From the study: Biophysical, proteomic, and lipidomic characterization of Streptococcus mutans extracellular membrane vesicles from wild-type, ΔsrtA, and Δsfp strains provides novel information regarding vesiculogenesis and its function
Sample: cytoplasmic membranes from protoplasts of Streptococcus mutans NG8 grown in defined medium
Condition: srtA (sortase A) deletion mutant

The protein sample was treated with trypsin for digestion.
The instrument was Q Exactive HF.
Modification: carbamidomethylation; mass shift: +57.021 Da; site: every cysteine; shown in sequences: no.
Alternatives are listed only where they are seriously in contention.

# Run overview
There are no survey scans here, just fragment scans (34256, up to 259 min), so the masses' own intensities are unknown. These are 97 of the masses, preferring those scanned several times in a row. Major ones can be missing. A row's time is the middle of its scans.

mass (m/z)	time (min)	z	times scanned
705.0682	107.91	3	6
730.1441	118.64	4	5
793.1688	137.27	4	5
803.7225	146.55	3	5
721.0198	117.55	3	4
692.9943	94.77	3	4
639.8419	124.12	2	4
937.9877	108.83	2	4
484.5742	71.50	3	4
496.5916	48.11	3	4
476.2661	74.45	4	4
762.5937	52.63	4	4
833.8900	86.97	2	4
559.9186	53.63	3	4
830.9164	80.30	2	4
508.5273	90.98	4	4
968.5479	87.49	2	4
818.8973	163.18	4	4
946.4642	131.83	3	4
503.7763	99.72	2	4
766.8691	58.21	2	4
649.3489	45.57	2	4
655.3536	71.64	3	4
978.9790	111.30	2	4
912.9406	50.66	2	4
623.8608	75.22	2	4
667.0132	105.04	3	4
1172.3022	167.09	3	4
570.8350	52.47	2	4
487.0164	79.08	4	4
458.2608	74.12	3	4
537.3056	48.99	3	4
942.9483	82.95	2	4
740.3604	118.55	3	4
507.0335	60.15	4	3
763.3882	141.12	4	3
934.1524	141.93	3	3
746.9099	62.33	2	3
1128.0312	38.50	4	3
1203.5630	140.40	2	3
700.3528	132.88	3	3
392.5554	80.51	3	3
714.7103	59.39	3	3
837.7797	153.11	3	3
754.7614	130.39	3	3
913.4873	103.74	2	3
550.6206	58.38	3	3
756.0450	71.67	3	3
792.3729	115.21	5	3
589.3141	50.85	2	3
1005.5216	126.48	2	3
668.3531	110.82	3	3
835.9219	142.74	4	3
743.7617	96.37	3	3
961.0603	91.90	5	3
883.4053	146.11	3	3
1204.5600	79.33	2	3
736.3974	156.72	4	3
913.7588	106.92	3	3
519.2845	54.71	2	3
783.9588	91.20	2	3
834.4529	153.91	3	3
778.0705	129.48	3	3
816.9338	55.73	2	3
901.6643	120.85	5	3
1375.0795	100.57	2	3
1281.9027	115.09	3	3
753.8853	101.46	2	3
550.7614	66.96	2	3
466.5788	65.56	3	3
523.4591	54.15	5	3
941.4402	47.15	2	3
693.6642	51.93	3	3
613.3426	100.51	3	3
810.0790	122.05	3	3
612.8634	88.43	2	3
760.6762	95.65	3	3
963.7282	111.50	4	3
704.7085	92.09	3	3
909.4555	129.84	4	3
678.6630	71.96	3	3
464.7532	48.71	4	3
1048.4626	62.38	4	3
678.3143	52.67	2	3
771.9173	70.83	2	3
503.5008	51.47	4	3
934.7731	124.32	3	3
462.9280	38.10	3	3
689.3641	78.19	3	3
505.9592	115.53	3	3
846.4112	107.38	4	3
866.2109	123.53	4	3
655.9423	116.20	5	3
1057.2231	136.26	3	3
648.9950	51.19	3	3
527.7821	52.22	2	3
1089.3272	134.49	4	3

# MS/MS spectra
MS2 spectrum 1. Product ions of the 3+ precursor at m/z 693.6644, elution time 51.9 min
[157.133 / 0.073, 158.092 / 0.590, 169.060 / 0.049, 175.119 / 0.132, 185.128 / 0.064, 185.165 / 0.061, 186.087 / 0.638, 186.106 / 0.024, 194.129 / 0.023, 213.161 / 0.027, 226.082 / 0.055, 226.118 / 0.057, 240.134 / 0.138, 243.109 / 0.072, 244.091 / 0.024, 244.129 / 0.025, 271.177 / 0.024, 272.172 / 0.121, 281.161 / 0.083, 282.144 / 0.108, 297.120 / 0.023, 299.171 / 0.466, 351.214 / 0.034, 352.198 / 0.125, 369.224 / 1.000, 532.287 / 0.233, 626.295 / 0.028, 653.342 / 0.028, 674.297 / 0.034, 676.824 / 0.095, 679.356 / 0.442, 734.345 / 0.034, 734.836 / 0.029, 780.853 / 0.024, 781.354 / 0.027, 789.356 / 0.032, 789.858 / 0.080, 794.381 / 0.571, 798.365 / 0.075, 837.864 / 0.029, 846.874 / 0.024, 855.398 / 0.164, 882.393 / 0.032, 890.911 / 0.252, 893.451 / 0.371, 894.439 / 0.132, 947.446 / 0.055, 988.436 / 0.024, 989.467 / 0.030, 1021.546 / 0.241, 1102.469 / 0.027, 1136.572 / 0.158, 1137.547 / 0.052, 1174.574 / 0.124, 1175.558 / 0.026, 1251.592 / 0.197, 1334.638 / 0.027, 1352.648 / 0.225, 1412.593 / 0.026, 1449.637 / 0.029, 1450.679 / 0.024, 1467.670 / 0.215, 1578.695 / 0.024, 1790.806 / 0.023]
Proposed sequence: NAIANQDTDDKVDFYPPR (high, 99%)
Assignments:
[157.133 / 0.073 int(AI-CO), 158.092 / 0.590 a2, 169.060 / 0.049 b2-NH3, 175.119 / 0.132 y1, 185.128 / 0.064 int(AI), 185.165 / 0.061 ?, 186.087 / 0.638 b2, 186.106 / 0.024 ?, 194.129 / 0.023 ?, 213.161 / 0.027 ?, 226.082 / 0.055 ?, 226.118 / 0.057 ?, 240.134 / 0.138 ?, 243.109 / 0.072 int(NQ), 244.091 / 0.024 int(QD), 244.129 / 0.025 int(DK), 271.177 / 0.024 a3, 272.172 / 0.121 y2, 281.161 / 0.083 b3-H2O, 282.144 / 0.108 b3-NH3, 297.120 / 0.023 ?, 299.171 / 0.466 b3, 351.214 / 0.034 y3-H2O, 352.198 / 0.125 b4-H2O, 369.224 / 1.000 y3, 532.287 / 0.233 y4, 626.295 / 0.028 ?, 653.342 / 0.028 ?, 674.297 / 0.034 ?, 676.824 / 0.095 y11(2+), 679.356 / 0.442 y5, 734.345 / 0.034 y12(2+), 734.836 / 0.029 ?, 780.853 / 0.024 ?, 781.354 / 0.027 ?, 789.356 / 0.032 ?, 789.858 / 0.080 y13-NH3(2+), 794.381 / 0.571 y6, 798.365 / 0.075 y13(2+), 837.864 / 0.029 ?, 846.874 / 0.024 b15-H2O(2+), 855.398 / 0.164 y14(2+), 882.393 / 0.032 y15-NH3(2+), 890.911 / 0.252 y15(2+), 893.451 / 0.371 y7, 894.439 / 0.132 ?, 947.446 / 0.055 y16(2+), 988.436 / 0.024 ?, 989.467 / 0.030 ?, 1021.546 / 0.241 y8, 1102.469 / 0.027 ?, 1136.572 / 0.158 y9, 1137.547 / 0.052 ?, 1174.574 / 0.124 ?, 1175.558 / 0.026 ?, 1251.592 / 0.197 y10, 1334.638 / 0.027 y11-H2O, 1352.648 / 0.225 y11, 1412.593 / 0.026 ?, 1449.637 / 0.029 ?, 1450.679 / 0.024 ?, 1467.670 / 0.215 y12, 1578.695 / 0.024 y13-NH3, 1790.806 / 0.023 ?]

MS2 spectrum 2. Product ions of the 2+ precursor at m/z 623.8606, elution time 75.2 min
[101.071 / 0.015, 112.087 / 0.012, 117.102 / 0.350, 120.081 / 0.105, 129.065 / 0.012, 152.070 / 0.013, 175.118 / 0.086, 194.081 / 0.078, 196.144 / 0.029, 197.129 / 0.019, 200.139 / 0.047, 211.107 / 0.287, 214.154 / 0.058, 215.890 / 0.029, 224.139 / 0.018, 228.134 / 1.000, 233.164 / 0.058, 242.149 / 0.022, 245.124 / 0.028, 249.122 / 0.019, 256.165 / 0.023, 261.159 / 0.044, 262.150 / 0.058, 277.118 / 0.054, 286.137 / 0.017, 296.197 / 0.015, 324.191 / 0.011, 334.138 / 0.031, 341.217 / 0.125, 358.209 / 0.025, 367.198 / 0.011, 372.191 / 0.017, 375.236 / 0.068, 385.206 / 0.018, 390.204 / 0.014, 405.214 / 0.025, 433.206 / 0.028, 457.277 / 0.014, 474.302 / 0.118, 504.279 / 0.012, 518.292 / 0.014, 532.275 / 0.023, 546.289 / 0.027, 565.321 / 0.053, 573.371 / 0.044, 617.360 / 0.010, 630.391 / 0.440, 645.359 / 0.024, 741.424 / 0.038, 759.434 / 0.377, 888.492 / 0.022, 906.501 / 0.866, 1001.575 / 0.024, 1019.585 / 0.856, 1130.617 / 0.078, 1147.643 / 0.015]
Proposed sequence: VQIFEGVVISR (high, 99%)
Assignments:
[101.071 / 0.015 Q immonium, 112.087 / 0.012 R-NH3 immonium, 117.102 / 0.350 ?, 120.081 / 0.105 F immonium, 129.065 / 0.012 ?, 152.070 / 0.013 ?, 175.118 / 0.086 y1, 194.081 / 0.078 ?, 196.144 / 0.029 ?, 197.129 / 0.019 ?, 200.139 / 0.047 a2, 211.107 / 0.287 b2-NH3, 214.154 / 0.058 int(QI-CO), 215.890 / 0.029 ?, 224.139 / 0.018 ?, 228.134 / 1.000 b2, 233.164 / 0.058 int(IF-CO), 242.149 / 0.022 int(QI), 245.124 / 0.028 y2-NH3, 249.122 / 0.019 int(FE-CO), 256.165 / 0.023 int(GVV), 261.159 / 0.044 int(IF), 262.150 / 0.058 y2, 277.118 / 0.054 int(FE), 286.137 / 0.017 int(EGV), 296.197 / 0.015 ?, 324.191 / 0.011 b3-NH3, 334.138 / 0.031 int(FEG), 341.217 / 0.125 b3, 358.209 / 0.025 y3-NH3, 367.198 / 0.011 ?, 372.191 / 0.017 int(IFE-H2O), 375.236 / 0.068 y3, 385.206 / 0.018 int(EGVV), 390.204 / 0.014 int(IFE), 405.214 / 0.025 ?, 433.206 / 0.028 int(FEGV), 457.277 / 0.014 y4-NH3, 474.302 / 0.118 y4, 504.279 / 0.012 ?, 518.292 / 0.014 ?, 532.275 / 0.023 ?, 546.289 / 0.027 ?, 565.321 / 0.053 y10-H2O(2+), 573.371 / 0.044 y5, 617.360 / 0.010 ?, 630.391 / 0.440 y6, 645.359 / 0.024 ?, 741.424 / 0.038 y7-H2O, 759.434 / 0.377 y7, 888.492 / 0.022 y8-H2O, 906.501 / 0.866 y8, 1001.575 / 0.024 y9-H2O, 1019.585 / 0.856 y9, 1130.617 / 0.078 y10-NH3, 1147.643 / 0.015 y10]

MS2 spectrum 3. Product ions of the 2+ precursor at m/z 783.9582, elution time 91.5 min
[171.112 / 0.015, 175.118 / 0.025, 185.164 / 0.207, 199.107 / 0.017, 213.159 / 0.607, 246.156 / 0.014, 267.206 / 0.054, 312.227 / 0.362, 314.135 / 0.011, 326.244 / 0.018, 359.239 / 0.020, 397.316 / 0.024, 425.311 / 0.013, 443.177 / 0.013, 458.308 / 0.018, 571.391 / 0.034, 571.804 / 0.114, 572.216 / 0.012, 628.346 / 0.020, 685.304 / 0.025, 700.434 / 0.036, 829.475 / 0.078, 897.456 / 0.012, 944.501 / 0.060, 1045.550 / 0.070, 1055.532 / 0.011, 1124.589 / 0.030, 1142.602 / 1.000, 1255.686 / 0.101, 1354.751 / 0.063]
Proposed sequence: VLVIPTDEELVIAR (high, 99%)
Assignments:
[171.112 / 0.015 int(PT-CO), 175.118 / 0.025 y1, 185.164 / 0.207 a2, 199.107 / 0.017 int(PT), 213.159 / 0.607 b2, 246.156 / 0.014 y2, 267.206 / 0.054 ?, 312.227 / 0.362 b3, 314.135 / 0.011 int(PTD), 326.244 / 0.018 int(LVI), 359.239 / 0.020 y3, 397.316 / 0.024 a4, 425.311 / 0.013 b4, 443.177 / 0.013 int(PTDE), 458.308 / 0.018 y4, 571.391 / 0.034 y5, 571.804 / 0.114 y10(2+), 572.216 / 0.012 int(PTDEE), 628.346 / 0.020 y11(2+), 685.304 / 0.025 int(PTDEEL), 700.434 / 0.036 y6, 829.475 / 0.078 y7, 897.456 / 0.012 ?, 944.501 / 0.060 y8, 1045.550 / 0.070 y9, 1055.532 / 0.011 ?, 1124.589 / 0.030 y10-H2O, 1142.602 / 1.000 y10, 1255.686 / 0.101 y11, 1354.751 / 0.063 y12]

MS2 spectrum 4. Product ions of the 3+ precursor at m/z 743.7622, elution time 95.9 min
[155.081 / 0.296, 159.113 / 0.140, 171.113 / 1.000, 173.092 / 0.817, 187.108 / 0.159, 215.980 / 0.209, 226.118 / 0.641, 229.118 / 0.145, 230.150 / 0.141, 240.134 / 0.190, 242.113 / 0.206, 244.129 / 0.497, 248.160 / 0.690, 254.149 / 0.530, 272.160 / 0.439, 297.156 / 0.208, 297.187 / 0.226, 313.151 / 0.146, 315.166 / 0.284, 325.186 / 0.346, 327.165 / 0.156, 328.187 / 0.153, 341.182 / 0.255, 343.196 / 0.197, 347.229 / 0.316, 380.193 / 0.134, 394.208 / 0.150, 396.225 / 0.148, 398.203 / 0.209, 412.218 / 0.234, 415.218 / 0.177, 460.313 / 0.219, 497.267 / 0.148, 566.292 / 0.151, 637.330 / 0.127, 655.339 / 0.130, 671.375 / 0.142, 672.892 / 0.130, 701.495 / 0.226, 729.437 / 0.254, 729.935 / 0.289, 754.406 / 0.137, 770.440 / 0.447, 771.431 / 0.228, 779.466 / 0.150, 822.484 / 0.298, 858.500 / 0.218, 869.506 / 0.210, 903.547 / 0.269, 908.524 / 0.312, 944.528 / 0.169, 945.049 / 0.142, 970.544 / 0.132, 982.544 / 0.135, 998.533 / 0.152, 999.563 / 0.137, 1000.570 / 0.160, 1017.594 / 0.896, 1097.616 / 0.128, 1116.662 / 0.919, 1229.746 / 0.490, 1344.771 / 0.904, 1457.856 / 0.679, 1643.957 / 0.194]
Proposed sequence: VATAATASVLDIVNSDKLLVTK (high, 99%)
Assignments:
[155.081 / 0.296 int(AT-H2O), 159.113 / 0.140 int(SV-CO), 171.113 / 1.000 b2, 173.092 / 0.817 int(AT), 187.108 / 0.159 int(SV), 215.980 / 0.209 ?, 226.118 / 0.641 ?, 229.118 / 0.145 int(LD), 230.150 / 0.141 y2-H2O, 240.134 / 0.190 ?, 242.113 / 0.206 ?, 244.129 / 0.497 int(DK), 248.160 / 0.690 y2, 254.149 / 0.530 b3-H2O, 272.160 / 0.439 b3, 297.156 / 0.208 ?, 297.187 / 0.226 ?, 313.151 / 0.146 ?, 315.166 / 0.284 int(ATAA), 325.186 / 0.346 b4-H2O, 327.165 / 0.156 ?, 328.187 / 0.153 int(VLD), 341.182 / 0.255 ?, 343.196 / 0.197 b4, 347.229 / 0.316 y3, 380.193 / 0.134 ?, 394.208 / 0.150 ?, 396.225 / 0.148 b5-H2O, 398.203 / 0.209 ?, 412.218 / 0.234 ?, 415.218 / 0.177 int(SVLD), 460.313 / 0.219 y4, 497.267 / 0.148 b6-H2O, 566.292 / 0.151 ?, 637.330 / 0.127 ?, 655.339 / 0.130 b8-H2O, 671.375 / 0.142 ?, 672.892 / 0.130 y12(2+), 701.495 / 0.226 y6, 729.437 / 0.254 y13(2+), 729.935 / 0.289 y13(2+)+i, 754.406 / 0.137 b9-H2O, 770.440 / 0.447 ?, 771.431 / 0.228 ?, 779.466 / 0.150 ?, 822.484 / 0.298 y15(2+), 858.500 / 0.218 ?, 869.506 / 0.210 ?, 903.547 / 0.269 y8, 908.524 / 0.312 y17(2+), 944.528 / 0.169 ?, 945.049 / 0.142 ?, 970.544 / 0.132 ?, 982.544 / 0.135 ?, 998.533 / 0.152 ?, 999.563 / 0.137 ?, 1000.570 / 0.160 y9-NH3, 1017.594 / 0.896 y9, 1097.616 / 0.128 ?, 1116.662 / 0.919 y10, 1229.746 / 0.490 y11, 1344.771 / 0.904 y12, 1457.856 / 0.679 y13, 1643.957 / 0.194 y15]

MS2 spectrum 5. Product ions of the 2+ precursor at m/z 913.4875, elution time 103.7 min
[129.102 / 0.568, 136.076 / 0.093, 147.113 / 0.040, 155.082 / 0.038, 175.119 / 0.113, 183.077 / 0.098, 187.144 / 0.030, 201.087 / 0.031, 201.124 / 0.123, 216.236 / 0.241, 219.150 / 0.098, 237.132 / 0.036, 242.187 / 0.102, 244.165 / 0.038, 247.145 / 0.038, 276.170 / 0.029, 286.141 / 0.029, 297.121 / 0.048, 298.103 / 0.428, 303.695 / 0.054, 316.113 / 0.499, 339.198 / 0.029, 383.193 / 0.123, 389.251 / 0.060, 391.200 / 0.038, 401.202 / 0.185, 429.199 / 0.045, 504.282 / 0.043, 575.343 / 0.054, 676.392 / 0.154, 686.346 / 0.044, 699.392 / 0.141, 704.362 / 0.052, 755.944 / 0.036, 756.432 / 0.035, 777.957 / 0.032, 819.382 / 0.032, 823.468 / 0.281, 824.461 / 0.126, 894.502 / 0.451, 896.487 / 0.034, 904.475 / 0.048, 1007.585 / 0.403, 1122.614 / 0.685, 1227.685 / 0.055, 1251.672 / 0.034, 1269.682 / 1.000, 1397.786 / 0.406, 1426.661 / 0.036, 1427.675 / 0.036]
Proposed sequence: EADIKFDLAFTSVLTR (high, 99%)
Assignments:
[129.102 / 0.568 ?, 136.076 / 0.093 ?, 147.113 / 0.040 ?, 155.082 / 0.038 ?, 175.119 / 0.113 y1, 183.077 / 0.098 b2-H2O, 187.144 / 0.030 ?, 201.087 / 0.031 b2, 201.124 / 0.123 ?, 216.236 / 0.241 ?, 219.150 / 0.098 ?, 237.132 / 0.036 ?, 242.187 / 0.102 int(IK), 244.165 / 0.038 ?, 247.145 / 0.038 ?, 276.170 / 0.029 y2, 286.141 / 0.029 ?, 297.121 / 0.048 ?, 298.103 / 0.428 b3-H2O, 303.695 / 0.054 ?, 316.113 / 0.499 b3, 339.198 / 0.029 ?, 383.193 / 0.123 ?, 389.251 / 0.060 y3, 391.200 / 0.038 int(KFD), 401.202 / 0.185 a4, 429.199 / 0.045 b4, 504.282 / 0.043 int(DIKF), 575.343 / 0.054 y5, 676.392 / 0.154 y6, 686.346 / 0.044 b6-H2O, 699.392 / 0.141 y12(2+), 704.362 / 0.052 b6, 755.944 / 0.036 y13(2+), 756.432 / 0.035 ?, 777.957 / 0.032 ?, 819.382 / 0.032 b7, 823.468 / 0.281 y7, 824.461 / 0.126 ?, 894.502 / 0.451 y8, 896.487 / 0.034 ?, 904.475 / 0.048 parent-H2O(2+), 1007.585 / 0.403 y9, 1122.614 / 0.685 y10, 1227.685 / 0.055 ?, 1251.672 / 0.034 y11-H2O, 1269.682 / 1.000 y11, 1397.786 / 0.406 y12, 1426.661 / 0.036 ?, 1427.675 / 0.036 ?]

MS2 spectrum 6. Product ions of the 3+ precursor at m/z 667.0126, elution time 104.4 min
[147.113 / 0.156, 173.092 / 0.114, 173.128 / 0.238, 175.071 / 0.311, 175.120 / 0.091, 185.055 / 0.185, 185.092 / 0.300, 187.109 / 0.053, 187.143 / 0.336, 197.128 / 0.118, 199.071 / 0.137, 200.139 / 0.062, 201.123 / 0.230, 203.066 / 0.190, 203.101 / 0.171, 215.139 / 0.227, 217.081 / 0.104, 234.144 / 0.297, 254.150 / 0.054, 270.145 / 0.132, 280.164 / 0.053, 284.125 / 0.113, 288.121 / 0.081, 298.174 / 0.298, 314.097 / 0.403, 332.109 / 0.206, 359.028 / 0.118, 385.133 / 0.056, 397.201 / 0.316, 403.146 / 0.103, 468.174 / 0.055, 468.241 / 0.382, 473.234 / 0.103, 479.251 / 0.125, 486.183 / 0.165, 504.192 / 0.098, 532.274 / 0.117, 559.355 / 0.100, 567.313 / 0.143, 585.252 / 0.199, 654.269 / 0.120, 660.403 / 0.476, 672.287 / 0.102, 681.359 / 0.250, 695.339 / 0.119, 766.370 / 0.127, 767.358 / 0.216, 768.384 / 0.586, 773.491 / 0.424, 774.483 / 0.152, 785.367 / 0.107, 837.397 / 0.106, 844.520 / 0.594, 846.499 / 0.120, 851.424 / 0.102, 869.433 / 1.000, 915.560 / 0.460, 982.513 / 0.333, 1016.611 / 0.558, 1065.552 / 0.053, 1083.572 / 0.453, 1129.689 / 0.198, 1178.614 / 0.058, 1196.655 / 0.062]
Proposed sequence: DSEATVSLLTITSNVAYSK (high, 99%)
Assignments:
[147.113 / 0.156 y1, 173.092 / 0.114 int(AT), 173.128 / 0.238 int(TV-CO), 175.071 / 0.311 a2, 175.120 / 0.091 ?, 185.055 / 0.185 b2-H2O, 185.092 / 0.300 ?, 187.109 / 0.053 int(VS), 187.143 / 0.336 int(LT-CO), 197.128 / 0.118 int(LT-H2O), 199.071 / 0.137 int(SE-H2O), 200.139 / 0.062 ?, 201.123 / 0.230 int(TV), 203.066 / 0.190 b2, 203.101 / 0.171 ?, 215.139 / 0.227 int(LT), 217.081 / 0.104 int(SE), 234.144 / 0.297 y2, 254.150 / 0.054 ?, 270.145 / 0.132 ?, 280.164 / 0.053 ?, 284.125 / 0.113 ?, 288.121 / 0.081 int(SEA), 298.174 / 0.298 ?, 314.097 / 0.403 b3-H2O, 332.109 / 0.206 b3, 359.028 / 0.118 ?, 385.133 / 0.056 b4-H2O, 397.201 / 0.316 y3, 403.146 / 0.103 b4, 468.174 / 0.055 ?, 468.241 / 0.382 y4, 473.234 / 0.103 ?, 479.251 / 0.125 ?, 486.183 / 0.165 b5-H2O, 504.192 / 0.098 b5, 532.274 / 0.117 ?, 559.355 / 0.100 ?, 567.313 / 0.143 y5, 585.252 / 0.199 b6-H2O, 654.269 / 0.120 ?, 660.403 / 0.476 ?, 672.287 / 0.102 b7-H2O, 681.359 / 0.250 y6, 695.339 / 0.119 ?, 766.370 / 0.127 ?, 767.358 / 0.216 ?, 768.384 / 0.586 y7, 773.491 / 0.424 ?, 774.483 / 0.152 ?, 785.367 / 0.107 b8-H2O, 837.397 / 0.106 ?, 844.520 / 0.594 ?, 846.499 / 0.120 ?, 851.424 / 0.102 y8-H2O, 869.433 / 1.000 y8, 915.560 / 0.460 ?, 982.513 / 0.333 y9, 1016.611 / 0.558 ?, 1065.552 / 0.053 y10-H2O, 1083.572 / 0.453 y10, 1129.689 / 0.198 ?, 1178.614 / 0.058 ?, 1196.655 / 0.062 y11]

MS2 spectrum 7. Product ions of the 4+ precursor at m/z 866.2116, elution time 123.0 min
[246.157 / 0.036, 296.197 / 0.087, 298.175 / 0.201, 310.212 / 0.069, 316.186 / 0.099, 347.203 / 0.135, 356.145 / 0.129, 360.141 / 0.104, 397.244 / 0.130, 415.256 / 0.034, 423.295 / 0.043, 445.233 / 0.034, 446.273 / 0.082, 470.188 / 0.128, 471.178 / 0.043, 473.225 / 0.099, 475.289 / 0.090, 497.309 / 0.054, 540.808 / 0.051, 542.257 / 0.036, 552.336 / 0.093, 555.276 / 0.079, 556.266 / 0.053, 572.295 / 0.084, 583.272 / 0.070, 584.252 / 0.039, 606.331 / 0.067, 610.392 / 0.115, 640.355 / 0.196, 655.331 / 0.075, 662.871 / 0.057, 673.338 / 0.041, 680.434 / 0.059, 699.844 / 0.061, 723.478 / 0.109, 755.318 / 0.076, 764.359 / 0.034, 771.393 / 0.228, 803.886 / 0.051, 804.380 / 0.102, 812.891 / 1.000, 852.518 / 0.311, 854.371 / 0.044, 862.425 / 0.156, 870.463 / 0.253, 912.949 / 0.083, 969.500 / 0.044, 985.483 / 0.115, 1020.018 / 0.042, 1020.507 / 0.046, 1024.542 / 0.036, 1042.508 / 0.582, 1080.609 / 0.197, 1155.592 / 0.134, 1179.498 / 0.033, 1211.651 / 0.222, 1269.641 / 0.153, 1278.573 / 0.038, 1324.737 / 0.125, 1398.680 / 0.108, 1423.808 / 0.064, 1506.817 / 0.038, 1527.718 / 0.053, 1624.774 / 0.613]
Proposed sequence: TAKPVILEPMMLVTITVPEENLGDVMGHVTAR (high, 99%)
Assignments:
[246.157 / 0.036 y2, 296.197 / 0.087 ?, 298.175 / 0.201 int(TVP), 310.212 / 0.069 int(PVI), 316.186 / 0.099 int(TIT), 347.203 / 0.135 y3, 356.145 / 0.129 int(PEE), 360.141 / 0.104 int(PMM), 397.244 / 0.130 ?, 415.256 / 0.034 int(VTIT), 423.295 / 0.043 int(PVIL), 445.233 / 0.034 ?, 446.273 / 0.082 y4, 470.188 / 0.128 int(PEEN), 471.178 / 0.043 ?, 473.225 / 0.099 int(PMML), 475.289 / 0.090 b9(2+), 497.309 / 0.054 b5, 540.808 / 0.051 b10(2+), 542.257 / 0.036 y15(3+), 552.336 / 0.093 int(PVILE), 555.276 / 0.079 ?, 556.266 / 0.053 ?, 572.295 / 0.084 int(PMMLV), 583.272 / 0.070 int(PEENL), 584.252 / 0.039 ?, 606.331 / 0.067 b11(2+), 610.392 / 0.115 b6, 640.355 / 0.196 y6, 655.331 / 0.075 ?, 662.871 / 0.057 b12(2+), 673.338 / 0.041 int(PMMLVT), 680.434 / 0.059 ?, 699.844 / 0.061 y13(2+), 723.478 / 0.109 b7, 755.318 / 0.076 ?, 764.359 / 0.034 y14(2+), 771.393 / 0.228 y7, 803.886 / 0.051 y15-H2O(2+), 804.380 / 0.102 y15-NH3(2+), 812.891 / 1.000 y15(2+), 852.518 / 0.311 b8, 854.371 / 0.044 ?, 862.425 / 0.156 y16(2+), 870.463 / 0.253 y8, 912.949 / 0.083 y17(2+), 969.500 / 0.044 y18(2+), 985.483 / 0.115 y9, 1020.018 / 0.042 y19(2+), 1020.507 / 0.046 ?, 1024.542 / 0.036 ?, 1042.508 / 0.582 y10, 1080.609 / 0.197 b10, 1155.592 / 0.134 y11, 1179.498 / 0.033 ?, 1211.651 / 0.222 b11, 1269.641 / 0.153 y12, 1278.573 / 0.038 ?, 1324.737 / 0.125 b12, 1398.680 / 0.108 y13, 1423.808 / 0.064 b13, 1506.817 / 0.038 ?, 1527.718 / 0.053 y14, 1624.774 / 0.613 y15]

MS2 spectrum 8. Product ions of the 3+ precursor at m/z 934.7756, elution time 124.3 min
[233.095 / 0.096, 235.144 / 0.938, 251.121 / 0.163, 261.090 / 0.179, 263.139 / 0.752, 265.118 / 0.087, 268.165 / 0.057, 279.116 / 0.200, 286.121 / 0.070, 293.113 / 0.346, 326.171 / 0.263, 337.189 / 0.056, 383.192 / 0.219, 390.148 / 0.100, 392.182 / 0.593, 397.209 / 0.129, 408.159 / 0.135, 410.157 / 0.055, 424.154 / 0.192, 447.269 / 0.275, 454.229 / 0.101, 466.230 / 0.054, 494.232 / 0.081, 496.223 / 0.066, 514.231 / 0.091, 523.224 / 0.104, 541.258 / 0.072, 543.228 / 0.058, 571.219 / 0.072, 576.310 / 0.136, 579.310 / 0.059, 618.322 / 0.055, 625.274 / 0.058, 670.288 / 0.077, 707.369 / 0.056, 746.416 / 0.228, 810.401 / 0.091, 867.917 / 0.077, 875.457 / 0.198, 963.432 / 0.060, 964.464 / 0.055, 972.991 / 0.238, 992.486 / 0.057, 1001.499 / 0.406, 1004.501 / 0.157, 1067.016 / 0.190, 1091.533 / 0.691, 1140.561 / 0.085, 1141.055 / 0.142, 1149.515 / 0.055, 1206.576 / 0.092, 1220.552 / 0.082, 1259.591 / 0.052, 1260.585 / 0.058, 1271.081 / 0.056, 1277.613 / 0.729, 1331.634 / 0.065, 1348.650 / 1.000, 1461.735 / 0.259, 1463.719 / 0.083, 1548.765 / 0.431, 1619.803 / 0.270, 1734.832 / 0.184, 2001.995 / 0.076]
Proposed sequence: VYEMFMGPLDASIAWSEEGLEGSRK (high, 99%)
Assignments:
[233.095 / 0.096 int(EM-CO), 235.144 / 0.938 a2, 251.121 / 0.163 int(MF-CO), 261.090 / 0.179 int(EM), 263.139 / 0.752 b2, 265.118 / 0.087 int(YE-CO), 268.165 / 0.057 int(GPL), 279.116 / 0.200 int(MF), 286.121 / 0.070 int(MGP), 293.113 / 0.346 int(YE), 326.171 / 0.263 int(PLD), 337.189 / 0.056 ?, 383.192 / 0.219 int(GPLD), 390.148 / 0.100 int(EMF-H2O), 392.182 / 0.593 b3, 397.209 / 0.129 int(PLDA), 408.159 / 0.135 int(EMF), 410.157 / 0.055 int(MFM), 424.154 / 0.192 int(YEM), 447.269 / 0.275 y4, 454.229 / 0.101 ?, 466.230 / 0.054 ?, 494.232 / 0.081 ?, 496.223 / 0.066 ?, 514.231 / 0.091 ?, 523.224 / 0.104 b4, 541.258 / 0.072 ?, 543.228 / 0.058 ?, 571.219 / 0.072 int(YEMF), 576.310 / 0.136 y5, 579.310 / 0.059 ?, 618.322 / 0.055 ?, 625.274 / 0.058 ?, 670.288 / 0.077 b5, 707.369 / 0.056 ?, 746.416 / 0.228 y7, 810.401 / 0.091 y15(2+), 867.917 / 0.077 y16(2+), 875.457 / 0.198 y8, 963.432 / 0.060 ?, 964.464 / 0.055 ?, 972.991 / 0.238 y18(2+), 992.486 / 0.057 y19-H2O(2+), 1001.499 / 0.406 y19(2+), 1004.501 / 0.157 y9, 1067.016 / 0.190 y20(2+), 1091.533 / 0.691 y10, 1140.561 / 0.085 y21(2+), 1141.055 / 0.142 y21(2+)+i, 1149.515 / 0.055 ?, 1206.576 / 0.092 ?, 1220.552 / 0.082 ?, 1259.591 / 0.052 y11-H2O, 1260.585 / 0.058 y11-NH3, 1271.081 / 0.056 ?, 1277.613 / 0.729 y11, 1331.634 / 0.065 y12-NH3, 1348.650 / 1.000 y12, 1461.735 / 0.259 y13, 1463.719 / 0.083 ?, 1548.765 / 0.431 y14, 1619.803 / 0.270 y15, 1734.832 / 0.184 y16, 2001.995 / 0.076 y19]

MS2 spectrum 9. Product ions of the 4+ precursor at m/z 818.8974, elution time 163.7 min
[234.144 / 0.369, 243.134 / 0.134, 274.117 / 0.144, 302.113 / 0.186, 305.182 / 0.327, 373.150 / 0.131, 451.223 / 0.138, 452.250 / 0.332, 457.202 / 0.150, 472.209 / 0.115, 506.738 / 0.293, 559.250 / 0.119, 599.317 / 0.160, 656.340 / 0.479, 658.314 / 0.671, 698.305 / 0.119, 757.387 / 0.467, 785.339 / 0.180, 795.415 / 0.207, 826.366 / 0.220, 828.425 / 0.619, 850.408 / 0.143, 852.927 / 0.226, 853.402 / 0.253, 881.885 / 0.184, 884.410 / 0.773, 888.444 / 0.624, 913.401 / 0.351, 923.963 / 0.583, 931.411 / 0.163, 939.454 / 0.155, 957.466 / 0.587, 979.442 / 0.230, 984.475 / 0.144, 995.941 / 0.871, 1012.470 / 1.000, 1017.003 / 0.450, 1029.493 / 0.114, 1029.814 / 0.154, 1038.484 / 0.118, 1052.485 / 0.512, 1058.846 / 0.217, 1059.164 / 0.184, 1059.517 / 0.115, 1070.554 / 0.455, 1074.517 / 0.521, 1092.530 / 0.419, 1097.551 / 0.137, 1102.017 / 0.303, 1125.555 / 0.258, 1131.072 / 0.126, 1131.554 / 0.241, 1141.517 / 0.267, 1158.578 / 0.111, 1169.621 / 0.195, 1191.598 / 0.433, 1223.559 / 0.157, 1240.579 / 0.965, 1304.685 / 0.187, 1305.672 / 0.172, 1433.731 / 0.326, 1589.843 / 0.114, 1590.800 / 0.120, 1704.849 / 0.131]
Proposed sequence: VSAERDPEQIDWAADGVEIVLEATGFFASK plus a sodium ion in place of a proton (+21.982 Da), site not determined (fairly high, 90%)
Assignments:
[234.144 / 0.369 y2, 243.134 / 0.134 int(LE), 274.117 / 0.144 int(DW-CO), 302.113 / 0.186 int(DW), 305.182 / 0.327 y3, 373.150 / 0.131 int(DWA), 451.223 / 0.138 ?, 452.250 / 0.332 y4, 457.202 / 0.150 ?, 472.209 / 0.115 ?, 506.738 / 0.293 b9(2+), 559.250 / 0.119 ?, 599.317 / 0.160 y5, 656.340 / 0.479 y6, 658.314 / 0.671 b6, 698.305 / 0.119 ?, 757.387 / 0.467 y7, 785.339 / 0.180 ?, 795.415 / 0.207 y15(2+), 826.366 / 0.220 ?, 828.425 / 0.619 y8, 850.408 / 0.143 ?, 852.927 / 0.226 y16(2+), 853.402 / 0.253 ?, 881.885 / 0.184 ?, 884.410 / 0.773 b8, 888.444 / 0.624 y17(2+), 913.401 / 0.351 ?, 923.963 / 0.583 y18(2+), 931.411 / 0.163 ?, 939.454 / 0.155 y9-H2O, 957.466 / 0.587 y9, 979.442 / 0.230 ?, 984.475 / 0.144 a9, 995.941 / 0.871 b18(2+), 1012.470 / 1.000 b9, 1017.003 / 0.450 y19(2+), 1029.493 / 0.114 y28(3+), 1029.814 / 0.154 ?, 1038.484 / 0.118 ?, 1052.485 / 0.512 b19(2+), 1058.846 / 0.217 ?, 1059.164 / 0.184 ?, 1059.517 / 0.115 ?, 1070.554 / 0.455 y10, 1074.517 / 0.521 y20(2+), 1092.530 / 0.419 ?, 1097.551 / 0.137 a10, 1102.017 / 0.303 b20(2+), 1125.555 / 0.258 b10, 1131.072 / 0.126 ?, 1131.554 / 0.241 ?, 1141.517 / 0.267 ?, 1158.578 / 0.111 ?, 1169.621 / 0.195 y11, 1191.598 / 0.433 ?, 1223.559 / 0.157 b11-NH3, 1240.579 / 0.965 b11, 1304.685 / 0.187 ?, 1305.672 / 0.172 ?, 1433.731 / 0.326 y13, 1589.843 / 0.114 ?, 1590.800 / 0.120 ?, 1704.849 / 0.131 y16]

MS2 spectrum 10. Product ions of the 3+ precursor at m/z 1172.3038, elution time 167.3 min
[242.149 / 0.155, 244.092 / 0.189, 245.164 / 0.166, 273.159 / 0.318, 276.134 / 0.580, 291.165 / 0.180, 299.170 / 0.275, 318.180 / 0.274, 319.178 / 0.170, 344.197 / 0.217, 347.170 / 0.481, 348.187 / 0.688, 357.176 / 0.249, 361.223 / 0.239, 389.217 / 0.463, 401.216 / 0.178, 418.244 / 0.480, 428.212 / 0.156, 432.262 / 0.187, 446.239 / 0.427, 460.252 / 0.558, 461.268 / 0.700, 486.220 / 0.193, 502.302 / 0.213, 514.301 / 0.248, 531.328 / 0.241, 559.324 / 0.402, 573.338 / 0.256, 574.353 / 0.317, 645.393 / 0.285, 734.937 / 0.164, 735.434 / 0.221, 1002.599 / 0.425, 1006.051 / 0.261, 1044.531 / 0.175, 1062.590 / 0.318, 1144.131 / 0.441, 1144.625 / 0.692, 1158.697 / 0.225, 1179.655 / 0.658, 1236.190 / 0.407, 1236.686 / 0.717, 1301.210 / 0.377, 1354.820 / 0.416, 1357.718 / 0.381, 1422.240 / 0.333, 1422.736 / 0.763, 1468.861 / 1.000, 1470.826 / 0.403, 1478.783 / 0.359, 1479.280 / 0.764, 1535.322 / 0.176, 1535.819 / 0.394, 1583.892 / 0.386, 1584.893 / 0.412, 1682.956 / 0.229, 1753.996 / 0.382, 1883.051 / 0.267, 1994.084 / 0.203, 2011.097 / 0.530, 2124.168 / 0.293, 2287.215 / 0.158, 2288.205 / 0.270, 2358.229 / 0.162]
Proposed sequence: AVAGFLLENEIAYIQEAVDNPVRPFIAILGGSK (high, 99%)
Assignments:
[242.149 / 0.155 b3, 244.092 / 0.189 int(EN), 245.164 / 0.166 ?, 273.159 / 0.318 y3-H2O, 276.134 / 0.580 int(AGF), 291.165 / 0.180 y3, 299.170 / 0.275 b4, 318.180 / 0.274 int(GFL), 319.178 / 0.170 ?, 344.197 / 0.217 ?, 347.170 / 0.481 ?, 348.187 / 0.688 y4, 357.176 / 0.249 int(LEN), 361.223 / 0.239 ?, 389.217 / 0.463 int(AGFL), 401.216 / 0.178 ?, 418.244 / 0.480 a5, 428.212 / 0.156 int(NEIA), 432.262 / 0.187 ?, 446.239 / 0.427 b5, 460.252 / 0.558 ?, 461.268 / 0.700 y5, 486.220 / 0.193 int(LENE), 502.302 / 0.213 ?, 514.301 / 0.248 ?, 531.328 / 0.241 a6, 559.324 / 0.402 b6, 573.338 / 0.256 ?, 574.353 / 0.317 y6, 645.393 / 0.285 y7, 734.937 / 0.164 y14(2+), 735.434 / 0.221 y14(2+)+i, 1002.599 / 0.425 y10, 1006.051 / 0.261 y19(2+), 1044.531 / 0.175 b10, 1062.590 / 0.318 y20(2+), 1144.131 / 0.441 y21(2+), 1144.625 / 0.692 y21(2+)+i, 1158.697 / 0.225 y11, 1179.655 / 0.658 y22(2+), 1236.190 / 0.407 y23(2+), 1236.686 / 0.717 y23(2+)+i, 1301.210 / 0.377 ?, 1354.820 / 0.416 y13, 1357.718 / 0.381 y25(2+), 1422.240 / 0.333 y26(2+), 1422.736 / 0.763 y26(2+)+i, 1468.861 / 1.000 y14, 1470.826 / 0.403 ?, 1478.783 / 0.359 y27(2+), 1479.280 / 0.764 y27(2+)+i, 1535.322 / 0.176 y28(2+), 1535.819 / 0.394 y28(2+)+i, 1583.892 / 0.386 y15, 1584.893 / 0.412 y15+i, 1682.956 / 0.229 y16, 1753.996 / 0.382 y17, 1883.051 / 0.267 y18, 1994.084 / 0.203 y19-NH3, 2011.097 / 0.530 y19, 2124.168 / 0.293 y20, 2287.215 / 0.158 y21, 2288.205 / 0.270 y21+i, 2358.229 / 0.162 ?]

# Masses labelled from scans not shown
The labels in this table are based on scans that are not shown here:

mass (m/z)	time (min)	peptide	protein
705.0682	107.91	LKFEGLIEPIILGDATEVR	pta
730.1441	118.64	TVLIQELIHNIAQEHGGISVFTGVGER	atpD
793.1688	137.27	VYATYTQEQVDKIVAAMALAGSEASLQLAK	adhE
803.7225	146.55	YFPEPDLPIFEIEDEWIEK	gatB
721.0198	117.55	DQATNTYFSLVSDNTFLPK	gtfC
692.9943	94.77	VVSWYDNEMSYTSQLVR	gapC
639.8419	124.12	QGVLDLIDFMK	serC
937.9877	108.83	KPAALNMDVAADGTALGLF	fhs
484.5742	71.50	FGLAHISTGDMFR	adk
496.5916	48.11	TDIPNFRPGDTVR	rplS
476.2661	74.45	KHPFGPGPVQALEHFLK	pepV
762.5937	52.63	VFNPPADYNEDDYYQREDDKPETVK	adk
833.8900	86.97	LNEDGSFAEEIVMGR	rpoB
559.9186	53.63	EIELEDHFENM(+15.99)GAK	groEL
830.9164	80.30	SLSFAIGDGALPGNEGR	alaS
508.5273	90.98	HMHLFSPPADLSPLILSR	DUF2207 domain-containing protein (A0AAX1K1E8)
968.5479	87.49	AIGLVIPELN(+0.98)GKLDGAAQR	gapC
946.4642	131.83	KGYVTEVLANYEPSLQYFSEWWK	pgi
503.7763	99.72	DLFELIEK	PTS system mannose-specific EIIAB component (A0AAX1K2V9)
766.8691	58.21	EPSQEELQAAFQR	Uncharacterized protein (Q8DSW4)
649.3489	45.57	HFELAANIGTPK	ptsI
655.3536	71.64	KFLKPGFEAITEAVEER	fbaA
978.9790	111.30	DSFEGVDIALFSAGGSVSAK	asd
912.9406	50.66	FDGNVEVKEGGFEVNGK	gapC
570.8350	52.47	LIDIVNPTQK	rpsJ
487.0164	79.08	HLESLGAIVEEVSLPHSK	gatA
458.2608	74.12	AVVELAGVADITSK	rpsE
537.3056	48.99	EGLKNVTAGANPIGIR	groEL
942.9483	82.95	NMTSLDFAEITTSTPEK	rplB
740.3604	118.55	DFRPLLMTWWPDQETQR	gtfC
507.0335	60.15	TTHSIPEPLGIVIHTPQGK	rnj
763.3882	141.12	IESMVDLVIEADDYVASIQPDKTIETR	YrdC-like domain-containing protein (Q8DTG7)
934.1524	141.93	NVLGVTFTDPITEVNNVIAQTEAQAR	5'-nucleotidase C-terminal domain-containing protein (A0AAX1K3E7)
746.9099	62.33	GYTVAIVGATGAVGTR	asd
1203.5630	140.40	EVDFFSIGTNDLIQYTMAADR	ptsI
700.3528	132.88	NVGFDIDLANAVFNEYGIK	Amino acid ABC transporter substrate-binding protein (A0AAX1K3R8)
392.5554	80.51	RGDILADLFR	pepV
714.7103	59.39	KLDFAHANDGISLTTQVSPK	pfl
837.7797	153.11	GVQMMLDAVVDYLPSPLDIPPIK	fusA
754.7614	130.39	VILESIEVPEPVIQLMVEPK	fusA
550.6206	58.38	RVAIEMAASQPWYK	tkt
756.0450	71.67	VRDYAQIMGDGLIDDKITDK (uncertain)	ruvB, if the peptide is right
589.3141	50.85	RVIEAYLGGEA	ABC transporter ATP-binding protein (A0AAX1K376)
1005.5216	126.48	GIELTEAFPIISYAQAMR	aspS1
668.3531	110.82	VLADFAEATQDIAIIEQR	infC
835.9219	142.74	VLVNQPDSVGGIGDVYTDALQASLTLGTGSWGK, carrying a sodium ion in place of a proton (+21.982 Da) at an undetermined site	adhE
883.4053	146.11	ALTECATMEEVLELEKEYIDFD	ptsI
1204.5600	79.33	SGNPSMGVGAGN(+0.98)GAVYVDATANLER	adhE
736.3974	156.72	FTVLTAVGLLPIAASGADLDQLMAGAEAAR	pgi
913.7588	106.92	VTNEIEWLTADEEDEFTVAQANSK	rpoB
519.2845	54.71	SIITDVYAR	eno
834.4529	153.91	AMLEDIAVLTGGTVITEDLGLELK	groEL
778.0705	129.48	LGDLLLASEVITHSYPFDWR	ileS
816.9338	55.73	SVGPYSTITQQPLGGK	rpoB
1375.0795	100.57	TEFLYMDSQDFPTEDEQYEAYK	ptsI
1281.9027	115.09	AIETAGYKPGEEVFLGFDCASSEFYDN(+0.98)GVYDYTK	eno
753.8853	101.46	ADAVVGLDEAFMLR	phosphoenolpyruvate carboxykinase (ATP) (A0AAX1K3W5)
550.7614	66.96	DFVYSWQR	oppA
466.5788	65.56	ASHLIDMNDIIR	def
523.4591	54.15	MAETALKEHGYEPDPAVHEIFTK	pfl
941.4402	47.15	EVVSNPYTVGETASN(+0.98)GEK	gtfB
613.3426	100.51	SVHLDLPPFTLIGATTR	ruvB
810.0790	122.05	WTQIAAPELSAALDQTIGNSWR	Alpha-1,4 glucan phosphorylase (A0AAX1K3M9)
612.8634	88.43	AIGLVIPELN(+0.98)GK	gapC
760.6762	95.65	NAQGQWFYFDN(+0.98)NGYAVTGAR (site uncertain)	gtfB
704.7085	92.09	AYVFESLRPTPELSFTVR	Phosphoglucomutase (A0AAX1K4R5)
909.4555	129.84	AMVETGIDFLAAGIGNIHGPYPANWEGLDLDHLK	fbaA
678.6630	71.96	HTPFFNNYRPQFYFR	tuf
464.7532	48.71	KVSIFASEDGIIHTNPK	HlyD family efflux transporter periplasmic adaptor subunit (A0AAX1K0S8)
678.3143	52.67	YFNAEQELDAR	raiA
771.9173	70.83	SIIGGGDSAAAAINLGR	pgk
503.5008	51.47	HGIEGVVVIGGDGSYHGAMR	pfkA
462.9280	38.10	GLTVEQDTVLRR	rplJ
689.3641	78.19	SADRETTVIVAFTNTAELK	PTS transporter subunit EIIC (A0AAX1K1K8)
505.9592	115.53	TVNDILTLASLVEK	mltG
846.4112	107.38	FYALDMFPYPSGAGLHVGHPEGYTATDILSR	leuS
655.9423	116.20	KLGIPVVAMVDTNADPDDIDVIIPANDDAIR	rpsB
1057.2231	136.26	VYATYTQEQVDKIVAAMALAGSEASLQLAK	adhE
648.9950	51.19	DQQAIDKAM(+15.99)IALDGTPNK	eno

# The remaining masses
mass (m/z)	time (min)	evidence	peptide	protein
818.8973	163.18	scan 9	VSAERDPEQIDWAADGVEIVLEATGFFASK plus a sodium ion in place of a proton (+21.982 Da), site not determined	gapC
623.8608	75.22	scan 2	VQIFEGVVISR	rplS
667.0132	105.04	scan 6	DSEATVSLLTITSNVAYSK	pfl
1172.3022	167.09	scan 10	AVAGFLLENEIAYIQEAVDNPVRPFIAILGGSK	pgk
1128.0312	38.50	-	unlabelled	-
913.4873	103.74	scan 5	EADIKFDLAFTSVLTR	gpmA
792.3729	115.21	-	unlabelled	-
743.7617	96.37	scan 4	VATAATASVLDIVNSDKLLVTK	rplD
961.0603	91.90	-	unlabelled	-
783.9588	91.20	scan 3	VLVIPTDEELVIAR	ackA
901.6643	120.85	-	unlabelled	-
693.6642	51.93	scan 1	NAIANQDTDDKVDFYPPR	valS
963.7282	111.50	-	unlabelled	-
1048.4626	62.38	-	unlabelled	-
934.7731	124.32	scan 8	VYEMFMGPLDASIAWSEEGLEGSRK	leuS
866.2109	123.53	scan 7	TAKPVILEPMMLVTITVPEENLGDVMGHVTAR	fusA
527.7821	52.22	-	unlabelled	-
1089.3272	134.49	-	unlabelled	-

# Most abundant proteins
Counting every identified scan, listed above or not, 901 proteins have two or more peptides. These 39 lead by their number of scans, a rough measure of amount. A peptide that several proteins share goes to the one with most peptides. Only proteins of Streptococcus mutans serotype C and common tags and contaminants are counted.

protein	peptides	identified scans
Glyceraldehyde-3-phosphate dehydrogenase (gapC, Q8DVV3)	44	1283
Enolase (eno, Q8DTS9)	43	772
Aldehyde-alcohol dehydrogenase (adhE, A0AAX1K2M4)	65	619
Glucosyltransferase-I (gtfB, P08987)	80	389
Elongation factor Tu (tuf, P72483)	29	357
Elongation factor G (fusA, Q8DVV4)	49	341
DNA-directed RNA polymerase subunit beta' (rpoC, Q8DS47)	80	333
Chaperonin GroEL (groEL, Q8CWW6)	43	273
Formate acetyltransferase (pfl, Q59934)	52	258
Phosphoenolpyruvate-protein phosphotransferase (ptsI, P45595)	36	244
DNA-directed RNA polymerase subunit beta (rpoB, Q8DS46)	62	231
BMP family protein (lpp, Q4U3W7)	24	227
Pyruvate kinase (pyk, A0AAX1K3G1)	31	215
Levansucrase (ftf, P11701)	30	210
Phosphoglycerate kinase (pgk, Q8DVV2)	42	200
Phosphoglucomutase (IGS65_002860, A0AAX1K4R5)	43	188
2,3-bisphosphoglycerate-dependent phosphoglycerate mutase (gpmA, P59161)	25	180
Glucose-6-phosphate isomerase (pgi, Q9X670)	33	164
L-lactate dehydrogenase (ldh, P26283)	15	158
Small ribosomal subunit protein uS2 (rpsB, Q8DS11)	23	140
Phenylalanine--tRNA ligase beta subunit (pheT, Q8CWX2)	41	137
Triosephosphate isomerase (tpiA, P72484)	13	135
Chaperone protein DnaK (dnaK, O06942)	38	132
ATP-dependent zinc metalloprotease FtsH (ftsH, Q8DWM7)	35	131
Glucosyltransferase-SI (gtfC, P13470)	28	129
Malolactic enzyme (IGS65_008360, A0AAX1K1Q5)	29	118
3-oxoacyl-[acyl-carrier-protein] synthase 2 (fabF, A0AAX1K2D4)	25	115
ABC transporter substrate-binding protein (IGS65_000420, A0AAX1K2I9)	23	115
ATP synthase subunit beta (atpD, P95789)	36	107
Large ribosomal subunit protein uL1 (rplA, Q8DSY0)	13	107
NADP-dependent glyceraldehyde-3-phosphate dehydrogenase (gapN, Q59931)	28	106
Oligopeptide ABC transporter, substrate-binding protein OppA (oppA, Q8DW25)	31	100
Probable nitronate monooxygenase (fabK, A0AAX1K2D7)	16	100
Large ribosomal subunit protein uL5 (rplE, Q8DS25)	15	95
Septation ring formation regulator EzrA (ezrA, Q8DTQ3)	40	94
Penicillin-binding protein PBP1A (pbp1a, A0AAX1K0V0)	32	94
Dihydroxy-acid dehydratase (ilvD, Q8DRT7)	22	94
Phosphoenolpyruvate carboxylase (ppc, Q8DV10)	41	91
Transketolase (tkt, Q8DW01)	33	89